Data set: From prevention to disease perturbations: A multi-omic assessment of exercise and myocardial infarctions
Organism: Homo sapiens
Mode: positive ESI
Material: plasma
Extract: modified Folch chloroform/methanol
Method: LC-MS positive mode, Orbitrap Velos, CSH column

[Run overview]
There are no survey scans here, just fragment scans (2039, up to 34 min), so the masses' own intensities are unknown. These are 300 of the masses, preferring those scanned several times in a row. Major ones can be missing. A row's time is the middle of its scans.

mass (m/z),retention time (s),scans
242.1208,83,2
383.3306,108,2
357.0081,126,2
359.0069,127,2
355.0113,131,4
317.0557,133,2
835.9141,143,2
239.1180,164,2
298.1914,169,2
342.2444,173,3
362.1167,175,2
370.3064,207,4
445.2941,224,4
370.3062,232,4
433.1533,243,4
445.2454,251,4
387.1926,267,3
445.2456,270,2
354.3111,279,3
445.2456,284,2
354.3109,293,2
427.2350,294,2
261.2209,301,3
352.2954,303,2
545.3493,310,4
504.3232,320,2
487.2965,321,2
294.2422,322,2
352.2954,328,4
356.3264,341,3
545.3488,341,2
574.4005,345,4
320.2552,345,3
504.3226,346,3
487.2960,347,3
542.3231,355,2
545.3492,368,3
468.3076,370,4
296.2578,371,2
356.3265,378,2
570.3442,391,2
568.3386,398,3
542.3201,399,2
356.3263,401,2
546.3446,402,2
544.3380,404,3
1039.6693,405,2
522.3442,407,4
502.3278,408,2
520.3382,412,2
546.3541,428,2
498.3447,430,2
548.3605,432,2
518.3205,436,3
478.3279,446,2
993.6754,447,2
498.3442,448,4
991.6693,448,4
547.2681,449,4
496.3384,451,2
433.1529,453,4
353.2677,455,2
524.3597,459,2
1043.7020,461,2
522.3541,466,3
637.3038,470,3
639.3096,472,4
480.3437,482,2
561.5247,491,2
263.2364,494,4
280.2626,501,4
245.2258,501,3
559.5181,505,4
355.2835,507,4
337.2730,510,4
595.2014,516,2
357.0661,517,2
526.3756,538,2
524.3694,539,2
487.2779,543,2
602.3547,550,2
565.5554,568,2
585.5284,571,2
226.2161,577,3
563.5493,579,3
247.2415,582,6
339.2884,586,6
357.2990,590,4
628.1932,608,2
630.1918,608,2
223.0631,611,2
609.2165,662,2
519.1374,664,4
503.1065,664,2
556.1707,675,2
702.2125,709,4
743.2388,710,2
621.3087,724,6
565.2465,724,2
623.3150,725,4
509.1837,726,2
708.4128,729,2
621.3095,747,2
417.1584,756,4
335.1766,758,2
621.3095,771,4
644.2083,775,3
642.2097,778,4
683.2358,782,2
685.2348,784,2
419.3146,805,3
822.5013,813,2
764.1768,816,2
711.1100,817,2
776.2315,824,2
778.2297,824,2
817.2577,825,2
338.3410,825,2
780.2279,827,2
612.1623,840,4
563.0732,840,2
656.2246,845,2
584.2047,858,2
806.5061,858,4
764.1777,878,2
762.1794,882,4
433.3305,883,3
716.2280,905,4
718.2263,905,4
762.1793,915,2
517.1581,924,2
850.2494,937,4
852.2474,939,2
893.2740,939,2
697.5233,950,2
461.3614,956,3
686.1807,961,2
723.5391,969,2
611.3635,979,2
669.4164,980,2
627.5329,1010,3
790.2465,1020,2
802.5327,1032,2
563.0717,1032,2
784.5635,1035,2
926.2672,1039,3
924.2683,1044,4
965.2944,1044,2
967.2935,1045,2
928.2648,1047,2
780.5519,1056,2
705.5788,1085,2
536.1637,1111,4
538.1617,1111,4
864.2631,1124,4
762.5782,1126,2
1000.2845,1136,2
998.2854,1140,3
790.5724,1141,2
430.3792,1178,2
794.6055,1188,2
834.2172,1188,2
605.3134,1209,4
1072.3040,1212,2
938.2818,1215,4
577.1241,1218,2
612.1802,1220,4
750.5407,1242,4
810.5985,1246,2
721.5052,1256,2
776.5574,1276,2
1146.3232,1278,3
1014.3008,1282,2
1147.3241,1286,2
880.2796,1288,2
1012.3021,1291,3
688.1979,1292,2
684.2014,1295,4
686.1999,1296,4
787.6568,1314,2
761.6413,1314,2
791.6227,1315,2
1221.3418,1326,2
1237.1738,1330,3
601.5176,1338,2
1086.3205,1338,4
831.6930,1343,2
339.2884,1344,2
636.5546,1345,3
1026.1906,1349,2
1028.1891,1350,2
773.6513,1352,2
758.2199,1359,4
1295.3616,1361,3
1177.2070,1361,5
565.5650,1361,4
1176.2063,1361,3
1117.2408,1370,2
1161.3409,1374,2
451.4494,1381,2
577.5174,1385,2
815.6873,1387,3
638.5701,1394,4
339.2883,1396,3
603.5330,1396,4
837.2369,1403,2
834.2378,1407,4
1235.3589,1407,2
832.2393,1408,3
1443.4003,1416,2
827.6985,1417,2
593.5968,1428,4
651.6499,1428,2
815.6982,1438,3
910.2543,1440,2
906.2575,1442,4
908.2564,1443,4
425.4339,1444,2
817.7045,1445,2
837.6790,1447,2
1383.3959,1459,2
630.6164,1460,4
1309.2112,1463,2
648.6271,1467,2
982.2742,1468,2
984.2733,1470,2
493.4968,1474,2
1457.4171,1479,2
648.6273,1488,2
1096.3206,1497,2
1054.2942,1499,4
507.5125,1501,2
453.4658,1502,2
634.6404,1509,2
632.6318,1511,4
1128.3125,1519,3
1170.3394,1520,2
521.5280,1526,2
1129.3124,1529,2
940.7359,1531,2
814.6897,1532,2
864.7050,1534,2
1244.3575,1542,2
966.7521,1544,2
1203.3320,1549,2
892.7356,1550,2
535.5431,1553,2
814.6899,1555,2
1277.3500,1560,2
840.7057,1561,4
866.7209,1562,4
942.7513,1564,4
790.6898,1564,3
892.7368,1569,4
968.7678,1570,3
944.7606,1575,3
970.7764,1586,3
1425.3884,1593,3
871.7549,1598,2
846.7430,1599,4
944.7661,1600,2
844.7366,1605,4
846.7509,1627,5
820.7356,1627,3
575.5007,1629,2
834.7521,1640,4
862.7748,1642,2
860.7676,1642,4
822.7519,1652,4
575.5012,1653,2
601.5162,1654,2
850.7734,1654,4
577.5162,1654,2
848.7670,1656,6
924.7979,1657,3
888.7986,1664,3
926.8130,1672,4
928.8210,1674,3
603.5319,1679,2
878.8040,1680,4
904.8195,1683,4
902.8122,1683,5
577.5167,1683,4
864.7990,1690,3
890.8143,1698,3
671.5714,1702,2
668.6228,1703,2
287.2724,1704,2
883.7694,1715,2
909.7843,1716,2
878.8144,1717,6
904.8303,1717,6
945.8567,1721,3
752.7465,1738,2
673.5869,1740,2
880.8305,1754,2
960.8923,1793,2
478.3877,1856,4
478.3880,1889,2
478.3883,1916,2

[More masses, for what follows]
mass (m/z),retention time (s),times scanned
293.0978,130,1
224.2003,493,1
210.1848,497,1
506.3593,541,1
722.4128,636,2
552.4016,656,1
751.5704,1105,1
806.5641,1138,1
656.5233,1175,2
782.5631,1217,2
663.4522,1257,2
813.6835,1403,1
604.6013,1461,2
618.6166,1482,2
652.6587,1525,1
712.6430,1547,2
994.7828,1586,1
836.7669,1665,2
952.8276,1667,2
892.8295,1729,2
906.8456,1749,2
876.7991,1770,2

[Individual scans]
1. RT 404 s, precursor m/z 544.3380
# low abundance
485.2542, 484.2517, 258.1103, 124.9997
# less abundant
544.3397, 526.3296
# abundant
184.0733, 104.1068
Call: lysophosphatidylcholine; LPC 20:4; C28H50NO7P; [M+H]+.
Peak formulas, by exact mass:
104.1068 = C5H14NO+
184.0733 = C5H15NO4P+
526.3296 = C28H49NO6P+ loss of H2O
544.3397 = precursor

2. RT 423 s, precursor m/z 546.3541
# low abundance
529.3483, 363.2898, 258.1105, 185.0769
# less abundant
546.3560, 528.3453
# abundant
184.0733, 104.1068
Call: Level 3: LPC 20:3 | C28H52NO7P | [M+H]+.
Peak formulas, by exact mass:
104.1068 = C5H14NO+
184.0733 = C5H15NO4P+
528.3453 = C28H51NO6P+ loss of H2O
546.3560 = precursor

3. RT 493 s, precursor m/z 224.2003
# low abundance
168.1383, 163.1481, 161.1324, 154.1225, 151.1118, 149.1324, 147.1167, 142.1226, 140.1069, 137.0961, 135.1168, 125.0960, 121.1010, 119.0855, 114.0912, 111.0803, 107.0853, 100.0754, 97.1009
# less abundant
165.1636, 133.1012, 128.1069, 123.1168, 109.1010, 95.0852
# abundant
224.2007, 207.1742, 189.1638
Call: A weak lead: FA 14:2 amide, C14H25NO, [M+H]+.
Peak formulas, by exact mass:
95.0852 = C7H11+ loss of C7H15NO
97.1009 = C7H13+ loss of C7H13NO
100.0754 = C5H10NO+ loss of C9H16
107.0853 = C8H11+ loss of C6H15NO
109.1010 = C8H13+ loss of C6H13NO
111.0803 = C7H11O+ loss of C7H15N
114.0912 = C6H12NO+ loss of C8H14
119.0855 = C9H11+
121.1010 = C9H13+ loss of C5H13NO
123.1168 = C9H15+ loss of C5H11NO
125.0960 = C8H13O+ loss of C6H13N
128.1069 = C7H14NO+ loss of C7H12
142.1226 = C8H16NO+ loss of C6H10
147.1167 = C11H15+
149.1324 = C11H17+ loss of C3H9NO
161.1324 = C12H17+
163.1481 = C12H19+ loss of C2H7NO
165.1636 = C12H21+ loss of C2H5NO
189.1638 = C14H21+ loss of H2O + NH3
207.1742 = C14H23O+ loss of NH3
224.2007 = precursor

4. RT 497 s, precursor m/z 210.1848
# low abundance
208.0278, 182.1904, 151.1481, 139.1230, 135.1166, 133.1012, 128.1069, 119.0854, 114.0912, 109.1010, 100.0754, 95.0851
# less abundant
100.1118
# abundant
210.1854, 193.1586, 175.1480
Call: A weak lead: FA 13:2 amide, C13H23NO, [M+H]+.
Peak formulas, by exact mass:
95.0851 = C7H11+ loss of C6H13NO
100.1118 = C6H14N+ loss of C7H10O
109.1010 = C8H13+ loss of C5H11NO
114.0912 = C6H12NO+ loss of C7H12
128.1069 = C7H14NO+ loss of C6H10
133.1012 = C10H13+
151.1481 = C11H19+ loss of C2H5NO
175.1480 = C13H19+ loss of H2O + NH3
182.1904 = C12H24N+ loss of CO
193.1586 = C13H21O+ loss of NH3
210.1854 = precursor

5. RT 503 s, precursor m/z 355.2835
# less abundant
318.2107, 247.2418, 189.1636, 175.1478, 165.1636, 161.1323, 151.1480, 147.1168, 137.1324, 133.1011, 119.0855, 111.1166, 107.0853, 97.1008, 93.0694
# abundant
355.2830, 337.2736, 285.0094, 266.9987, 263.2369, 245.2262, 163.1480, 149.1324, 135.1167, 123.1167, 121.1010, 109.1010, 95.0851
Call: C21H38O4, seen as [M+H]+: MG 18:2.
Peak formulas, by exact mass:
93.0694 = C7H9+
95.0851 = C7H11+
97.1008 = C7H13+
107.0853 = C8H11+
109.1010 = C8H13+
111.1166 = C8H15+
119.0855 = C9H11+
121.1010 = C9H13+
123.1167 = C9H15+
133.1011 = C10H13+
135.1167 = C10H15+
137.1324 = C10H17+
147.1168 = C11H15+
149.1324 = C11H17+
151.1480 = C11H19+
161.1323 = C12H17+
163.1480 = C12H19+ loss of C9H20O4
165.1636 = C12H21+ loss of C9H18O4
175.1478 = C13H19+
189.1636 = C14H21+
245.2262 = C18H29+
247.2418 = C18H31+ loss of C3H8O4
263.2369 = C18H31O+ loss of C3H8O3
337.2736 = C21H37O3+ loss of H2O
355.2830 = precursor

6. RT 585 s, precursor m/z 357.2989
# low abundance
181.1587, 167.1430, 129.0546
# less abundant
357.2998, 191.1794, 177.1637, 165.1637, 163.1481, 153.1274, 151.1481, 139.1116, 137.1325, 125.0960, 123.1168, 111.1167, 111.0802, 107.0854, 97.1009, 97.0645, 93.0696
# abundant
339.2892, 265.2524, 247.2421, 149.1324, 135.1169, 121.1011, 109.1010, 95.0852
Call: MG 18:1, C21H40O4, [M+H]+ (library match).
Peak formulas, by exact mass:
93.0696 = C7H9+
95.0852 = C7H11+
97.0645 = C6H9O+
97.1009 = C7H13+
107.0854 = C8H11+
109.1010 = C8H13+
111.0802 = C7H11O+
111.1167 = C8H15+
121.1011 = C9H13+
123.1168 = C9H15+
125.0960 = C8H13O+
135.1169 = C10H15+
137.1325 = C10H17+
139.1116 = C9H15O+
149.1324 = C11H17+
151.1481 = C11H19+
153.1274 = C10H17O+
163.1481 = C12H19+
165.1637 = C12H21+ loss of C9H20O4
167.1430 = C11H19O+ loss of C10H22O3
177.1637 = C13H21+
181.1587 = C12H21O+ loss of C9H20O3
191.1794 = C14H23+
247.2421 = C18H31+
265.2524 = C18H33O+ loss of C3H8O3
339.2892 = C21H39O3+ loss of H2O
357.2998 = precursor

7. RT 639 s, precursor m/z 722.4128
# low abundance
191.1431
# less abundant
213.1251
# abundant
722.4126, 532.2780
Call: [M+Na]+ of C42H57N3O6; best candidate, uncertain: Antioxidant TH-1790, Cc1cc(C(C)(C)C)c(O)c(C)c1Cn1c(=O)n(Cc2c(C)cc(C(C)(C)C)c(O)c2C)c(=O)n(Cc2c(C)cc(C(C)(C)C)c(O)c2C)c1=O. Class: Benzene and substituted derivatives.
Structure candidates for C42H57N3O6 [M+Na]+, most likely first:
Antioxidant TH-1790, Cc1cc(C(C)(C)C)c(O)c(C)c1Cn1c(=O)n(Cc2c(C)cc(C(C)(C)C)c(O)c2C)c(=O)n(Cc2c(C)cc(C(C)(C)C)c(O)c2C)c1=O 57%
CCc1cc(Cn2c(=O)n(Cc3cc(CC)c(O)c(C(C)(C)C)c3)c(=O)n(Cc3cc(CC)c(O)c(C(C)(C)C)c3)c2=O)cc(C(C)(C)C)c1O 4%
CC(C)c1cc(Cn2c(=O)n(Cc3cc(C(C)C)c(O)c(C(C)C)c3)c(=O)n(Cc3cc(C(C)C)c(O)c(C(C)C)c3)c2=O)cc(C(C)C)c1O 4%
none of these 35%
Peak formulas, by exact mass:
191.1431 = C13H19O+
213.1251 = C13H18NaO+
532.2780 = C29H39N3NaO5+ loss of C13H18O
722.4126 = precursor

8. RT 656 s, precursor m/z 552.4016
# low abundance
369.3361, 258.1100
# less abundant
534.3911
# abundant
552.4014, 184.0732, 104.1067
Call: Fragments are those of a lysophosphatidylcholine. Mass fits LPC 20:0, C28H58NO7P, as [M+H]+.
Peak formulas, by exact mass:
104.1067 = C5H14NO+
184.0732 = C5H15NO4P+
534.3911 = C28H57NO6P+ loss of H2O
552.4014 = precursor

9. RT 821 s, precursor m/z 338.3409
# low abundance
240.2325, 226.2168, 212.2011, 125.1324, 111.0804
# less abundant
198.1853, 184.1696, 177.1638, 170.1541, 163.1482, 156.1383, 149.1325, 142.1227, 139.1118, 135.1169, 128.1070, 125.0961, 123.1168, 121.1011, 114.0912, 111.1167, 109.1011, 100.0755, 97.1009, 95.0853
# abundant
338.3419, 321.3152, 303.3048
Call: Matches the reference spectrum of FA 22:1 amide: C22H43NO, ion [M+H]+.
Peak formulas, by exact mass:
97.1009 = C7H13+
109.1011 = C8H13+
111.1167 = C8H15+
114.0912 = C6H12NO+
121.1011 = C9H13+
123.1168 = C9H15+
125.1324 = C9H17+
128.1070 = C7H14NO+
135.1169 = C10H15+
139.1118 = C9H15O+ loss of C13H29N
142.1227 = C8H16NO+ loss of C14H28
149.1325 = C11H17+
156.1383 = C9H18NO+ loss of C13H26
163.1482 = C12H19+
170.1541 = C10H20NO+ loss of C12H24
177.1638 = C13H21+
184.1696 = C11H22NO+ loss of C11H22
198.1853 = C12H24NO+ loss of C10H20
212.2011 = C13H26NO+ loss of C9H18
226.2168 = C14H28NO+ loss of C8H16
240.2325 = C15H30NO+ loss of C7H14
303.3048 = C22H39+ loss of H2O + NH3
321.3152 = C22H41O+ loss of NH3
338.3419 = precursor

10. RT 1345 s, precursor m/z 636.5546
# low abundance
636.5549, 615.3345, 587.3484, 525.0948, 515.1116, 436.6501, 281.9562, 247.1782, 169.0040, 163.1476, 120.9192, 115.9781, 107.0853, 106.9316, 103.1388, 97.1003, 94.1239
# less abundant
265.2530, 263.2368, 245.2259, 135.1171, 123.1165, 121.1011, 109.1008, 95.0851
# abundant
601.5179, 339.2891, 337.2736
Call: DG 18:1_18:2, C39H70O5, [M+NH4]+; diacylglycerol by its class-specific fragments.
Peak formulas, by exact mass:
95.0851 = C7H11+
97.1003 = C7H13+
109.1008 = C8H13+
121.1011 = C9H13+
123.1165 = C9H15+
135.1171 = C10H15+
245.2259 = C18H29+
263.2368 = C18H31O+
265.2530 = C18H33O+
337.2736 = C21H37O3+
339.2891 = C21H39O3+
601.5179 = C39H69O4+ loss of H2O + NH3
636.5549 = precursor

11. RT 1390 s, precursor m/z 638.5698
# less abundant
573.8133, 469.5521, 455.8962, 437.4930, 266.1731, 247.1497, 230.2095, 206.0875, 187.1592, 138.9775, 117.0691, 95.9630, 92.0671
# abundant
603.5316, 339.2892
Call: Level 3: DG 18:1_18:1 | C39H72O5 | [M+NH4]+.
Peak formulas, by exact mass:
117.0691 = C9H9+
339.2892 = C21H39O3+

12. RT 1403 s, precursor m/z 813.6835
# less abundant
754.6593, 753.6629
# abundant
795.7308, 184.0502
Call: Likely the lipid SM 42:2;O2 (C47H93N2O6P, [M+H]+). This scan alone may not settle the call.
Peak formulas, by exact mass:
753.6629 = C45H90N2O4P+ loss of C2H4O2

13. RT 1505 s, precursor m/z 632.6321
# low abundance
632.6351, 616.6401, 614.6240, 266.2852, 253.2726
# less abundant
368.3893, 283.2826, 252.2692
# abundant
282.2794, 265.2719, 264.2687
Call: The fragments point to ceramide: Cer 18:1;O2/24:0, C42H83NO3, [M+H-H2O]+.
Peak formulas, by exact mass:
252.2692 = C17H34N+
264.2687 = C18H34N+
282.2794 = C18H36NO+
368.3893 = C24H50NO+
632.6351 = precursor

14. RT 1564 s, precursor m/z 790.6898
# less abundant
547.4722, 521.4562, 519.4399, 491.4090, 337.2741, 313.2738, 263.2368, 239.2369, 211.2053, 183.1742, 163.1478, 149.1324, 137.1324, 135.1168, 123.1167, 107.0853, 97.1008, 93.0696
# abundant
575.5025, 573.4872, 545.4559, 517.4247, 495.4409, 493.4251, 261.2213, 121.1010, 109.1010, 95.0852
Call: Lipid: TG 46:3 (C49H88O6, [M+NH4]+).
Peak formulas, by exact mass:
93.0696 = C7H9+
95.0852 = C7H11+
97.1008 = C7H13+
107.0853 = C8H11+
109.1010 = C8H13+
121.1010 = C9H13+
123.1167 = C9H15+
135.1168 = C10H15+
137.1324 = C10H17+
149.1324 = C11H17+
163.1478 = C12H19+
183.1742 = C12H23O+
211.2053 = C14H27O+
239.2369 = C16H31O+
261.2213 = C18H29O+
263.2368 = C18H31O+
313.2738 = C19H37O3+
337.2741 = C21H37O3+
491.4090 = C31H55O4+
493.4251 = C31H57O4+
495.4409 = C31H59O4+
517.4247 = C33H57O4+
519.4399 = C33H59O4+
521.4562 = C33H61O4+
545.4559 = C35H61O4+
547.4722 = C35H63O4+
573.4872 = C37H65O4+
575.5025 = C37H67O4+

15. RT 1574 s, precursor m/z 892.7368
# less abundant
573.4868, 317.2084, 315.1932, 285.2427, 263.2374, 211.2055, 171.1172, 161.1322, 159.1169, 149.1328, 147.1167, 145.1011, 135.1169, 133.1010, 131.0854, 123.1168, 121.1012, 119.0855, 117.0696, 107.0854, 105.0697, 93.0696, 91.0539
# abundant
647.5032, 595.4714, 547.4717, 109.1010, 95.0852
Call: triacylglycerol; TG 54:8; C57H94O6; [M+NH4]+.
Peak formulas, by exact mass:
91.0539 = C7H7+
93.0696 = C7H9+
95.0852 = C7H11+
105.0697 = C8H9+
107.0854 = C8H11+
109.1010 = C8H13+
117.0696 = C9H9+
119.0855 = C9H11+
121.1012 = C9H13+
123.1168 = C9H15+
131.0854 = C10H11+
133.1010 = C10H13+
135.1169 = C10H15+
145.1011 = C11H13+
147.1167 = C11H15+
149.1328 = C11H17+
159.1169 = C12H15+
161.1322 = C12H17+
171.1172 = C13H15+
211.2055 = C14H27O+
263.2374 = C18H31O+
285.2427 = C17H33O3+
547.4717 = C35H63O4+
573.4868 = C37H65O4+
595.4714 = C39H63O4+
647.5032 = C43H67O4+

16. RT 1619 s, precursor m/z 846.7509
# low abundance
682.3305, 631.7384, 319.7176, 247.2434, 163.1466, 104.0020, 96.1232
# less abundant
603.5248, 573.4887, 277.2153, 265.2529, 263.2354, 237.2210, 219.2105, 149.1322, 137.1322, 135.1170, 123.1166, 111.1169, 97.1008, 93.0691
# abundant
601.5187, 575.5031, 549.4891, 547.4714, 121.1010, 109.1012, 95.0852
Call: Level 3: TG 50:3 | C53H96O6 | [M+NH4]+.
Peak formulas, by exact mass:
93.0691 = C7H9+
95.0852 = C7H11+
97.1008 = C7H13+
109.1012 = C8H13+
111.1169 = C8H15+
121.1010 = C9H13+
123.1166 = C9H15+
135.1170 = C10H15+
137.1322 = C10H17+
149.1322 = C11H17+
219.2105 = C16H27+
237.2210 = C16H29O+
265.2529 = C18H33O+
277.2153 = C18H29O2+
547.4714 = C35H63O4+
549.4891 = C35H65O4+
573.4887 = C37H65O4+
575.5031 = C37H67O4+
601.5187 = C39H69O4+

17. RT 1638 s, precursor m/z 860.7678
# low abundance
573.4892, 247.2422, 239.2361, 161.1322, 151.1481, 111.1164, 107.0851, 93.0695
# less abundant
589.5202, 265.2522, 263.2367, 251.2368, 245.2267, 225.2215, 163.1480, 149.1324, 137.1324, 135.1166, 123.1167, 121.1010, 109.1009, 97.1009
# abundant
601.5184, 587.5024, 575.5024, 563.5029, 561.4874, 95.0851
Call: [M+NH4]+ of TG 51:3, C54H98O6 (rule-based lipid annotation). Sum composition; the individual chains are not resolved.
Peak formulas, by exact mass:
93.0695 = C7H9+
95.0851 = C7H11+
97.1009 = C7H13+
109.1009 = C8H13+
111.1164 = C8H15+
121.1010 = C9H13+
123.1167 = C9H15+
135.1166 = C10H15+
137.1324 = C10H17+
149.1324 = C11H17+
151.1481 = C11H19+
163.1480 = C12H19+
225.2215 = C15H29O+
245.2267 = C18H29+
251.2368 = C17H31O+
263.2367 = C18H31O+
265.2522 = C18H33O+
561.4874 = C36H65O4+
563.5029 = C36H67O4+
573.4892 = C37H65O4+
575.5024 = C37H67O4+
587.5024 = C38H67O4+
589.5202 = C38H69O4+
601.5184 = C39H69O4+

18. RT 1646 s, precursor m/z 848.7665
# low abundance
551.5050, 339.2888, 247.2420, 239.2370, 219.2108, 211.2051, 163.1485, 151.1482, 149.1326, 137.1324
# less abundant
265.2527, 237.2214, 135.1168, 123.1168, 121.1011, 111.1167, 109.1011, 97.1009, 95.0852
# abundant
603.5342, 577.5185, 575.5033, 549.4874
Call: Level 3: TG 50:2 | C53H98O6 | [M+NH4]+. Only the total of carbons and double bonds is known.
Peak formulas, by exact mass:
95.0852 = C7H11+
97.1009 = C7H13+
109.1011 = C8H13+
111.1167 = C8H15+
121.1011 = C9H13+
123.1168 = C9H15+
135.1168 = C10H15+
149.1326 = C11H17+
237.2214 = C16H29O+
239.2370 = C16H31O+
247.2420 = C18H31+
265.2527 = C18H33O+
549.4874 = C35H65O4+
575.5033 = C37H67O4+
577.5185 = C37H69O4+
603.5342 = C39H71O4+

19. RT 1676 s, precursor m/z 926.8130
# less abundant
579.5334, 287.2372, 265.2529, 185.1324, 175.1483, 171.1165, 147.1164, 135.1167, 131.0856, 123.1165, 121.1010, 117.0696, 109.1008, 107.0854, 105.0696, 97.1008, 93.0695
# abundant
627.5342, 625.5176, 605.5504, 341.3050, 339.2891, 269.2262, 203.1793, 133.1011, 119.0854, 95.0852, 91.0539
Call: Lipid: TG 56:5 (C59H104O6, [M+NH4]+).
Peak formulas, by exact mass:
91.0539 = C7H7+
93.0695 = C7H9+
95.0852 = C7H11+
97.1008 = C7H13+
105.0696 = C8H9+
107.0854 = C8H11+
109.1008 = C8H13+
117.0696 = C9H9+
119.0854 = C9H11+
121.1010 = C9H13+
123.1165 = C9H15+
131.0856 = C10H11+
133.1011 = C10H13+
135.1167 = C10H15+
147.1164 = C11H15+
171.1165 = C13H15+
175.1483 = C13H19+
185.1324 = C14H17+
203.1793 = C15H23+
265.2529 = C18H33O+
269.2262 = C20H29+
287.2372 = C20H31O+
339.2891 = C21H39O3+
341.3050 = C21H41O3+
579.5334 = C37H71O4+
605.5504 = C39H73O4+
625.5176 = C41H69O4+
627.5342 = C41H71O4+

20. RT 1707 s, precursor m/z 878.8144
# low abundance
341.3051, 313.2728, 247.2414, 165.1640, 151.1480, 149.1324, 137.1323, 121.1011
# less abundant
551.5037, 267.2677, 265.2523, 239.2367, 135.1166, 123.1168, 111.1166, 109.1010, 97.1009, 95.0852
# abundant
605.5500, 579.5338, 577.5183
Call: Lipid: TG 52:1 (C55H104O6, [M+NH4]+).
Peak formulas, by exact mass:
95.0852 = C7H11+
97.1009 = C7H13+
109.1010 = C8H13+
111.1166 = C8H15+
121.1011 = C9H13+
123.1168 = C9H15+
135.1166 = C10H15+
137.1323 = C10H17+
239.2367 = C16H31O+
247.2414 = C18H31+
265.2523 = C18H33O+
267.2677 = C18H35O+
551.5037 = C35H67O4+
577.5183 = C37H69O4+
579.5338 = C37H71O4+
605.5500 = C39H73O4+

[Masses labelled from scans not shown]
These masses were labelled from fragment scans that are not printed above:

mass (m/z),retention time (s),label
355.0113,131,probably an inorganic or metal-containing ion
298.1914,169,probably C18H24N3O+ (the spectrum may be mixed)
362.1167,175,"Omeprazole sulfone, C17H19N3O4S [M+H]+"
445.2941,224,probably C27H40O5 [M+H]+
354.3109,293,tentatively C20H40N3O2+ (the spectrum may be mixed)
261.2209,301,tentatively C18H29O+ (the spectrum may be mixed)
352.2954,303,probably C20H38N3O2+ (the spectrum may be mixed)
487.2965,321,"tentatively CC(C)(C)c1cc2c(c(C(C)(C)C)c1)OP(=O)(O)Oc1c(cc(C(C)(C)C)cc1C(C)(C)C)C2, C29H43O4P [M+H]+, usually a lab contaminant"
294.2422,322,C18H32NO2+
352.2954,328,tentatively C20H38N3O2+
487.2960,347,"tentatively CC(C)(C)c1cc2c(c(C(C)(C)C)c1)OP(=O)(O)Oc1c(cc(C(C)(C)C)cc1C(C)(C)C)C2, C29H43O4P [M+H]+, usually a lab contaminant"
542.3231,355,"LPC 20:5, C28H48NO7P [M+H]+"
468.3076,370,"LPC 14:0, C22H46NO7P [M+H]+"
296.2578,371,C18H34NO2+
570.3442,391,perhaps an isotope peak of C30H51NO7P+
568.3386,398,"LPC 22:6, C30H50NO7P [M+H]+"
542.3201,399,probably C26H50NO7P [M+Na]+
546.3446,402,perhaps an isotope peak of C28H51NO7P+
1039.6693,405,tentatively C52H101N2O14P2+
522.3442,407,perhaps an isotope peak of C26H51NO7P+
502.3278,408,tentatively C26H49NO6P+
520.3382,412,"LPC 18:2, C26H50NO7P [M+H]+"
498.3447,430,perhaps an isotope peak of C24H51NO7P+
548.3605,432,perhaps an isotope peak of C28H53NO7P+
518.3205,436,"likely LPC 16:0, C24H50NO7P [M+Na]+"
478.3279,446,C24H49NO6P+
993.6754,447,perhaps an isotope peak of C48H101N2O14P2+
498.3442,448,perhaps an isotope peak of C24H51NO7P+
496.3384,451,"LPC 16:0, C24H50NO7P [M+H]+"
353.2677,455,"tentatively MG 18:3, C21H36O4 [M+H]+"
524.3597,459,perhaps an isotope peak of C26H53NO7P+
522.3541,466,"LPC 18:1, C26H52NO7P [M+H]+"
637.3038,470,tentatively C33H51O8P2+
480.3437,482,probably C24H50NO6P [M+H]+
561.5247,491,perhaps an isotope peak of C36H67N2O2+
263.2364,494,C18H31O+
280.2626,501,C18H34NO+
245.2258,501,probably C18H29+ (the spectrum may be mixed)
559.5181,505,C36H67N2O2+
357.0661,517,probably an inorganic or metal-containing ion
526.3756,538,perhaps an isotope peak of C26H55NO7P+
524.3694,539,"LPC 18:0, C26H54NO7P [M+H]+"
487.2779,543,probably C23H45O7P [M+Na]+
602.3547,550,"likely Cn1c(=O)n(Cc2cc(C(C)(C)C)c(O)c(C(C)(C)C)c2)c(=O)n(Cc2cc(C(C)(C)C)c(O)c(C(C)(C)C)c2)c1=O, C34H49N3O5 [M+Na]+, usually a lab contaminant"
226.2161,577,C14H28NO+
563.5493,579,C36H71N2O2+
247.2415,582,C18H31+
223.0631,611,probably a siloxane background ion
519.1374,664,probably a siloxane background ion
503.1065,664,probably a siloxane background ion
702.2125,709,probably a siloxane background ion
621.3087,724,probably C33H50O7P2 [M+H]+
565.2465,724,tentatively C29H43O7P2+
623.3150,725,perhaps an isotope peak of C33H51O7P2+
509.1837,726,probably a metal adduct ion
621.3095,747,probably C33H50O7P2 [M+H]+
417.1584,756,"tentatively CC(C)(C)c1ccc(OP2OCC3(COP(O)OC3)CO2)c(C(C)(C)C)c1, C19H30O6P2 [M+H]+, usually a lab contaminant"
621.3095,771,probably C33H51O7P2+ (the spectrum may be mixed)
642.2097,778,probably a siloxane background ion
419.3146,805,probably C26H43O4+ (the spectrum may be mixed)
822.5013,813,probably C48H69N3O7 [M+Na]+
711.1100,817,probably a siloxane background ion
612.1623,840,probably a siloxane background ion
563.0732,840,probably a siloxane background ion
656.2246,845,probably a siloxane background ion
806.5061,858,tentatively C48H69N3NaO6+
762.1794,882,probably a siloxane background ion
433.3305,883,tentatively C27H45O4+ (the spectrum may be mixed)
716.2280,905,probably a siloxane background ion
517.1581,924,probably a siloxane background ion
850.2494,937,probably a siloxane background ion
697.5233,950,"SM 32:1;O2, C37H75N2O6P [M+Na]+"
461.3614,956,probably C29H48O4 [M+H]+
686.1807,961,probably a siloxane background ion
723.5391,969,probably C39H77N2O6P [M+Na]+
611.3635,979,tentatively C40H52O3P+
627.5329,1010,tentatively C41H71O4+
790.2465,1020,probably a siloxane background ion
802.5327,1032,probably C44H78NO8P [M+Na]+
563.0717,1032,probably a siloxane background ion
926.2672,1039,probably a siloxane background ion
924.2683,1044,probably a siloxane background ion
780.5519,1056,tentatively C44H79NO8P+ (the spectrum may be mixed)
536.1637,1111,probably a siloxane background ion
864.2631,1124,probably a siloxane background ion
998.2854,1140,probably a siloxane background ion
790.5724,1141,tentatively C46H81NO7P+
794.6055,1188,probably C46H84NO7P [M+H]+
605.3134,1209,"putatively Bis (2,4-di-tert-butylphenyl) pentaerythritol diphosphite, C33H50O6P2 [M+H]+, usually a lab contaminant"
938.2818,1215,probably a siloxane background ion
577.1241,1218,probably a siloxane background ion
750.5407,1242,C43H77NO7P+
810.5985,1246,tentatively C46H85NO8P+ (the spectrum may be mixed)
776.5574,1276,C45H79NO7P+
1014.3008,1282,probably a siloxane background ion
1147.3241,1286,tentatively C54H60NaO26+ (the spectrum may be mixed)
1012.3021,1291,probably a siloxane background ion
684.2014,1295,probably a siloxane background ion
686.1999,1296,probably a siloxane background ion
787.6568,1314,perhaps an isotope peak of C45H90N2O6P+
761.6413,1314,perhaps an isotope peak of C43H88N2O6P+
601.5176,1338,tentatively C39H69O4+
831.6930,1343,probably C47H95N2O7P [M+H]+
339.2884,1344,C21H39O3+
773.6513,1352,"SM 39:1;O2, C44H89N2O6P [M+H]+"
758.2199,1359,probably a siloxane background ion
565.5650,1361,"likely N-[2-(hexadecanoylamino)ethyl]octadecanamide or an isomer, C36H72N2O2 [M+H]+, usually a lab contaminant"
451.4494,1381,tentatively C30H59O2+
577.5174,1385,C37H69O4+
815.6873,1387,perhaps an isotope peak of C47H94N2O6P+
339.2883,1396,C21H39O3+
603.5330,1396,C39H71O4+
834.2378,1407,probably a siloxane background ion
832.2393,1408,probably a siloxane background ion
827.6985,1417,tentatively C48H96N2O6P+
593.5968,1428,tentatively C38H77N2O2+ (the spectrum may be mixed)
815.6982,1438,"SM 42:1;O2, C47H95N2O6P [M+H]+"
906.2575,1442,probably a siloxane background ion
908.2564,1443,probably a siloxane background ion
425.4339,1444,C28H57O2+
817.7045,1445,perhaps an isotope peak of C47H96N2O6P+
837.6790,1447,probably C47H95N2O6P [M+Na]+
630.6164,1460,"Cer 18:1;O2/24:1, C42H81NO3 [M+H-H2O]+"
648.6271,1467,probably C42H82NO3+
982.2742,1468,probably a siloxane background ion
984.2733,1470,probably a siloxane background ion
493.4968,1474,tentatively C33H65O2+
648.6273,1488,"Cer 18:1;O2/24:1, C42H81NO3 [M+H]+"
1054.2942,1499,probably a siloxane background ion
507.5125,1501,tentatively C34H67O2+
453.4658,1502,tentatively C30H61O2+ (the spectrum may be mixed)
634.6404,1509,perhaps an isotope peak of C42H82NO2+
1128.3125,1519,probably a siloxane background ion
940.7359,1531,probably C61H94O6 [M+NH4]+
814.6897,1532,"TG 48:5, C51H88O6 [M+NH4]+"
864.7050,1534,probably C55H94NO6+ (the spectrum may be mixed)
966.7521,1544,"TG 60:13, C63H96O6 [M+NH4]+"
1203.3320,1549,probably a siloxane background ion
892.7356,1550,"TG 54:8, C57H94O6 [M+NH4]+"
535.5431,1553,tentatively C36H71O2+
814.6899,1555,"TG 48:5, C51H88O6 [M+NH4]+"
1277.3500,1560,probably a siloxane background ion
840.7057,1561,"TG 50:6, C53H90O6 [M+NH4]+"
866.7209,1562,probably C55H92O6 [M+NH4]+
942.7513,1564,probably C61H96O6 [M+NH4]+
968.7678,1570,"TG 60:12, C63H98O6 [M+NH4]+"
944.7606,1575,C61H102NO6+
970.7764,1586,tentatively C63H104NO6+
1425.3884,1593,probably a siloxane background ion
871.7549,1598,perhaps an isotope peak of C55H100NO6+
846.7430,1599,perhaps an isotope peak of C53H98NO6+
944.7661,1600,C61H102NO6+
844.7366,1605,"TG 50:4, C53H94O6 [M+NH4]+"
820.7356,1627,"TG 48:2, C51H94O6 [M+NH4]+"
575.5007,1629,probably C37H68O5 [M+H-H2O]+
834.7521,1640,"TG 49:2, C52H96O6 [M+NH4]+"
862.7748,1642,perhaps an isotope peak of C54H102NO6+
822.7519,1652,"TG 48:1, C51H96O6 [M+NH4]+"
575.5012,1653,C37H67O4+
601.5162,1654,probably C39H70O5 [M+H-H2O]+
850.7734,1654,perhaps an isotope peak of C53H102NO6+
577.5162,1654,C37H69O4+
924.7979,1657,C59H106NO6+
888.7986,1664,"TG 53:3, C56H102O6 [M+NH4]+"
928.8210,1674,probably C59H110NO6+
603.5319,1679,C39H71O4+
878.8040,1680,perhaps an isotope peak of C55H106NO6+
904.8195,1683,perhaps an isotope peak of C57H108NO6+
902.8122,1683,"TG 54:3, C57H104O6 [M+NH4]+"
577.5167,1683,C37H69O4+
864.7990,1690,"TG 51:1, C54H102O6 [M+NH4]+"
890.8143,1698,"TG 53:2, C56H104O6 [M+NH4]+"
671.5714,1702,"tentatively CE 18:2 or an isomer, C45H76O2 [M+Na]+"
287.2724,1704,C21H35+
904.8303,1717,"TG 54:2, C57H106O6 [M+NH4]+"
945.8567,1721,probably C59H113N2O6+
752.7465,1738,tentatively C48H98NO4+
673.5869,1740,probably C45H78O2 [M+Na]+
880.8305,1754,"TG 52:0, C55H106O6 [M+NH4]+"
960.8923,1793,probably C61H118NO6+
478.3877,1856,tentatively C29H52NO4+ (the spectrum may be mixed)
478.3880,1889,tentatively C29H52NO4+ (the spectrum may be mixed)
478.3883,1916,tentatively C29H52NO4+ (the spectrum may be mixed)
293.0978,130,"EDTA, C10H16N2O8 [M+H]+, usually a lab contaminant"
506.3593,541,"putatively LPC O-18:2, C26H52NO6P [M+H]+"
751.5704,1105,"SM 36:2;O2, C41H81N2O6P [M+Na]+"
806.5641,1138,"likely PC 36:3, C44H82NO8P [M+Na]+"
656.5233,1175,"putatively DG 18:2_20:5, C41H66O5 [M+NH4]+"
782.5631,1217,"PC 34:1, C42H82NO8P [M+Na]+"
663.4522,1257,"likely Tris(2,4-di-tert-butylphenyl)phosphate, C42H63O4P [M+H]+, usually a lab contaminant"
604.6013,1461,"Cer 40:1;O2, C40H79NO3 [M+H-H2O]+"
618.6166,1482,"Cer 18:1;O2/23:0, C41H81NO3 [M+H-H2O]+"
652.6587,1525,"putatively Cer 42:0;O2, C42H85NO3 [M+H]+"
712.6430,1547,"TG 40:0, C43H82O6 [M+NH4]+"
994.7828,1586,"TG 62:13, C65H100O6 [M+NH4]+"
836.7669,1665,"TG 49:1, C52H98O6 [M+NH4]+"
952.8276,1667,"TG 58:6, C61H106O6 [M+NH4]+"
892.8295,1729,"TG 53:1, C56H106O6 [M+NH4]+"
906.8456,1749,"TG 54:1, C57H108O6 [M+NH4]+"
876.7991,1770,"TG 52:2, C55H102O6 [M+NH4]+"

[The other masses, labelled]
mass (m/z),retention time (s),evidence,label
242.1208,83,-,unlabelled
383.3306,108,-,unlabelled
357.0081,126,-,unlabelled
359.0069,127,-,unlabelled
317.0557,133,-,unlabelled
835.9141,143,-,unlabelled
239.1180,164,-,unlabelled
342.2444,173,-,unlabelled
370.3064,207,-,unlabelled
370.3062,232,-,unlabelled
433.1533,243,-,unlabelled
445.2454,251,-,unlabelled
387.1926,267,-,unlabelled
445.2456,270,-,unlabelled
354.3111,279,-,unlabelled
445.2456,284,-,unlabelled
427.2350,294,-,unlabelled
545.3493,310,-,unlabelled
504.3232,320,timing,"probably [M+NH4]+ of the molecule that gives 487.2965 (C29H43O4P), usually a lab contaminant"
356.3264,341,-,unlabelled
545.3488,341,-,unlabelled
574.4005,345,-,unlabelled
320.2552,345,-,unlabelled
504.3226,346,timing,"probably [M+NH4]+ of the molecule that gives 487.2960 (C29H43O4P), usually a lab contaminant"
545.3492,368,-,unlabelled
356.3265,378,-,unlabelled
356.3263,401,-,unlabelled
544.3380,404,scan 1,"LPC 20:4, C28H50NO7P [M+H]+"
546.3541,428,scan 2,"LPC 20:3, C28H52NO7P [M+H]+"
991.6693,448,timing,probably [2M+H]+ of the molecule that gives 496.3384 (LPC 16:0)
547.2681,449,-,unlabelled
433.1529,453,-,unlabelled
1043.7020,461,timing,probably [2M+H]+ of the molecule that gives 522.3541 (LPC 18:1)
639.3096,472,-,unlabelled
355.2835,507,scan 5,"putatively MG 18:2, C21H38O4 [M+H]+"
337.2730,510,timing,probably [M+H-H2O]+ of the molecule that gives 355.2835 (putatively MG 18:2)
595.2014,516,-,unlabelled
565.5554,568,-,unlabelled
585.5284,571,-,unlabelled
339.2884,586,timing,probably [M+H-H2O]+ of the molecule that gives 357.2990 (putatively MG 18:1)
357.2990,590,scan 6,"putatively MG 18:1, C21H40O4 [M+H]+"
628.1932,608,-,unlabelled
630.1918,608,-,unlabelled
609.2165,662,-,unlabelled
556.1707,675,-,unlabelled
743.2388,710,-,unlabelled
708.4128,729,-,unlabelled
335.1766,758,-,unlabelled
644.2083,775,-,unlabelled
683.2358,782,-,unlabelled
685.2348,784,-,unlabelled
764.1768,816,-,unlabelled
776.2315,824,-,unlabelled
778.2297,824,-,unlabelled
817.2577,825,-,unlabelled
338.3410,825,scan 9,"putatively FA 22:1 amide, C22H43NO [M+H]+, usually a lab contaminant"
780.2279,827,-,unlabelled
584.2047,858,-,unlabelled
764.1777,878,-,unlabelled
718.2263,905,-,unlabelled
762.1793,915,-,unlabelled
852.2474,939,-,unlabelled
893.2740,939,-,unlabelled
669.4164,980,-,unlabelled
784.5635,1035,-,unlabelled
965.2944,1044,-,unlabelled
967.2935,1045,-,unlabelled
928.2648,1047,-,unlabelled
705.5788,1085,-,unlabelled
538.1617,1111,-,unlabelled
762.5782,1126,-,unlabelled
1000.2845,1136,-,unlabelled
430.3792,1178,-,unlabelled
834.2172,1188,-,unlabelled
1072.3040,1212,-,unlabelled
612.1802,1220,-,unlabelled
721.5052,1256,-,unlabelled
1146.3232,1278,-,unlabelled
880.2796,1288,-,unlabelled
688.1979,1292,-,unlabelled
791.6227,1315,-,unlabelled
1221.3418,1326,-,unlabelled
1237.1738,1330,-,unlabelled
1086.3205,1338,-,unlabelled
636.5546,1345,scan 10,"DG 18:1_18:2, C39H70O5 [M+NH4]+"
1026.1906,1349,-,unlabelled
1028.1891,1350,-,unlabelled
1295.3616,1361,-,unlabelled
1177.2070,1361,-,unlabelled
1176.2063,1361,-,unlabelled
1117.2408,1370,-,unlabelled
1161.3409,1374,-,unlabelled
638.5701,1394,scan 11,"DG 18:1_18:1, C39H72O5 [M+NH4]+"
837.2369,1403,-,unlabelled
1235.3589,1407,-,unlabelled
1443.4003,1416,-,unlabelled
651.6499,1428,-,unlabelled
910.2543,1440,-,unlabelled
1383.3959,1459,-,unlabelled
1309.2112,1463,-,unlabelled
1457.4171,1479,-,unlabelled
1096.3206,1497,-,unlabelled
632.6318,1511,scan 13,"Cer 18:1;O2/24:0, C42H83NO3 [M+H-H2O]+"
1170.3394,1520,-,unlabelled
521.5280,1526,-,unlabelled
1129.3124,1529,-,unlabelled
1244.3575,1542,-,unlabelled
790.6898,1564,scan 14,"TG 46:3, C49H88O6 [M+NH4]+"
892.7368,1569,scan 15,"TG 54:8, C57H94O6 [M+NH4]+"
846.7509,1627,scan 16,"TG 50:3, C53H96O6 [M+NH4]+"
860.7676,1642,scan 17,"TG 51:3, C54H98O6 [M+NH4]+"
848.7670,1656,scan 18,"TG 50:2, C53H98O6 [M+NH4]+"
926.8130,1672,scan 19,"TG 56:5, C59H104O6 [M+NH4]+"
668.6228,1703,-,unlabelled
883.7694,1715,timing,probably [M+Na]+ of the molecule that gives 878.8144 (TG 52:1)
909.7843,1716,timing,probably [M+Na]+ of the molecule that gives 904.8303 (TG 54:2)
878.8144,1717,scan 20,"TG 52:1, C55H104O6 [M+NH4]+"
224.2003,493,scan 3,"tentatively FA 14:2 amide, C14H25NO [M+H]+"
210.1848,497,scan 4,"tentatively FA 13:2 amide, C13H23NO [M+H]+"
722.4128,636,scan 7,"tentatively Antioxidant TH-1790, C42H57N3O6 [M+Na]+, usually a lab contaminant"
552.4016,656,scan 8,"LPC 20:0, C28H58NO7P [M+H]+"
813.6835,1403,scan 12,"likely SM 42:2;O2, C47H93N2O6P [M+H]+"

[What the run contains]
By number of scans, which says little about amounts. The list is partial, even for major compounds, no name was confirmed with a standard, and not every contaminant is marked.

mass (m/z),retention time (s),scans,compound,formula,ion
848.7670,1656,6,TG 50:2,C53H98O6,[M+NH4]+
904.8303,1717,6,TG 54:2,C57H106O6,[M+NH4]+
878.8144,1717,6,TG 52:1,C55H104O6,[M+NH4]+
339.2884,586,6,putatively MG 18:1,C21H40O4,probably [M+H-H2O]+
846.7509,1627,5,TG 50:3,C53H96O6,[M+NH4]+
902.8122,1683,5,TG 54:3,C57H104O6,[M+NH4]+
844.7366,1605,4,TG 50:4,C53H94O6,[M+NH4]+
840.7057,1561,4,TG 50:6,C53H90O6,[M+NH4]+
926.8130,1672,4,TG 56:5,C59H104O6,[M+NH4]+
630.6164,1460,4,Cer 18:1;O2/24:1,C42H81NO3,[M+H-H2O]+
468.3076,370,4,LPC 14:0,C22H46NO7P,[M+H]+
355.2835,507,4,putatively MG 18:2,C21H38O4,[M+H]+
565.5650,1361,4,"likely N-[2-(hexadecanoylamino)ethyl]octadecanamide or an isomer, usually a lab contaminant",C36H72N2O2,[M+H]+
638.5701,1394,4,DG 18:1_18:1,C39H72O5,[M+NH4]+
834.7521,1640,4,TG 49:2,C52H96O6,[M+NH4]+
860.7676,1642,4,TG 51:3,C54H98O6,[M+NH4]+
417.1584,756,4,"tentatively CC(C)(C)c1ccc(OP2OCC3(COP(O)OC3)CO2)c(C(C)(C)C)c1, usually a lab contaminant",C19H30O6P2,[M+H]+
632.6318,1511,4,Cer 18:1;O2/24:0,C42H83NO3,[M+H-H2O]+
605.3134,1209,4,"putatively Bis (2,4-di-tert-butylphenyl) pentaerythritol diphosphite, usually a lab contaminant",C33H50O6P2,[M+H]+
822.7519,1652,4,TG 48:1,C51H96O6,[M+NH4]+
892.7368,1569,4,TG 54:8,C57H94O6,[M+NH4]+
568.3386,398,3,LPC 22:6,C30H50NO7P,[M+H]+
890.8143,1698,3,TG 53:2,C56H104O6,[M+NH4]+
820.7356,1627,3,TG 48:2,C51H94O6,[M+NH4]+
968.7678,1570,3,TG 60:12,C63H98O6,[M+NH4]+
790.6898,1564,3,TG 46:3,C49H88O6,[M+NH4]+
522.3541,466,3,LPC 18:1,C26H52NO7P,[M+H]+
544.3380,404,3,LPC 20:4,C28H50NO7P,[M+H]+
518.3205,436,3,likely LPC 16:0,C24H50NO7P,[M+Na]+
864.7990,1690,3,TG 51:1,C54H102O6,[M+NH4]+
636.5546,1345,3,DG 18:1_18:2,C39H70O5,[M+NH4]+
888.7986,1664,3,TG 53:3,C56H102O6,[M+NH4]+
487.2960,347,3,"tentatively CC(C)(C)c1cc2c(c(C(C)(C)C)c1)OP(=O)(O)Oc1c(cc(C(C)(C)C)cc1C(C)(C)C)C2, usually a lab contaminant",C29H43O4P,[M+H]+
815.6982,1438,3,SM 42:1;O2,C47H95N2O6P,[M+H]+
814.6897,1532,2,TG 48:5,C51H88O6,[M+NH4]+
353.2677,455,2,tentatively MG 18:3,C21H36O4,[M+H]+
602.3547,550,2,"likely Cn1c(=O)n(Cc2cc(C(C)(C)C)c(O)c(C(C)(C)C)c2)c(=O)n(Cc2cc(C(C)(C)C)c(O)c(C(C)(C)C)c2)c1=O, usually a lab contaminant",C34H49N3O5,[M+Na]+
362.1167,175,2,Omeprazole sulfone,C17H19N3O4S,[M+H]+
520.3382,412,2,LPC 18:2,C26H50NO7P,[M+H]+
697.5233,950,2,SM 32:1;O2,C37H75N2O6P,[M+Na]+
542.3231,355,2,LPC 20:5,C28H48NO7P,[M+H]+
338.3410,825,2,"putatively FA 22:1 amide, usually a lab contaminant",C22H43NO,[M+H]+
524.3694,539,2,LPC 18:0,C26H54NO7P,[M+H]+
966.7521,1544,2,TG 60:13,C63H96O6,[M+NH4]+
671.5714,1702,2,tentatively CE 18:2 or an isomer,C45H76O2,[M+Na]+
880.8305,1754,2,TG 52:0,C55H106O6,[M+NH4]+
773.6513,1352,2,SM 39:1;O2,C44H89N2O6P,[M+H]+
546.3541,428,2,LPC 20:3,C28H52NO7P,[M+H]+
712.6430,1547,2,TG 40:0,C43H82O6,[M+NH4]+
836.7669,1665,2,TG 49:1,C52H98O6,[M+NH4]+
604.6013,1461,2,Cer 40:1;O2,C40H79NO3,[M+H-H2O]+
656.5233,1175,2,putatively DG 18:2_20:5,C41H66O5,[M+NH4]+
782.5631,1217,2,PC 34:1,C42H82NO8P,[M+Na]+
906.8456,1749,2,TG 54:1,C57H108O6,[M+NH4]+
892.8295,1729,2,TG 53:1,C56H106O6,[M+NH4]+
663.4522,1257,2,"likely Tris(2,4-di-tert-butylphenyl)phosphate, usually a lab contaminant",C42H63O4P,[M+H]+
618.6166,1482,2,Cer 18:1;O2/23:0,C41H81NO3,[M+H-H2O]+
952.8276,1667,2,TG 58:6,C61H106O6,[M+NH4]+
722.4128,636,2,"tentatively Antioxidant TH-1790, usually a lab contaminant",C42H57N3O6,[M+Na]+
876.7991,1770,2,TG 52:2,C55H102O6,[M+NH4]+
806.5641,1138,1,likely PC 36:3,C44H82NO8P,[M+Na]+
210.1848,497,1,tentatively FA 13:2 amide,C13H23NO,[M+H]+
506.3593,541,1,putatively LPC O-18:2,C26H52NO6P,[M+H]+
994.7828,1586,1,TG 62:13,C65H100O6,[M+NH4]+
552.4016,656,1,LPC 20:0,C28H58NO7P,[M+H]+
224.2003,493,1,tentatively FA 14:2 amide,C14H25NO,[M+H]+
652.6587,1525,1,putatively Cer 42:0;O2,C42H85NO3,[M+H]+
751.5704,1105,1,SM 36:2;O2,C41H81N2O6P,[M+Na]+
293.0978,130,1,"EDTA, usually a lab contaminant",C10H16N2O8,[M+H]+
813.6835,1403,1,likely SM 42:2;O2,C47H93N2O6P,[M+H]+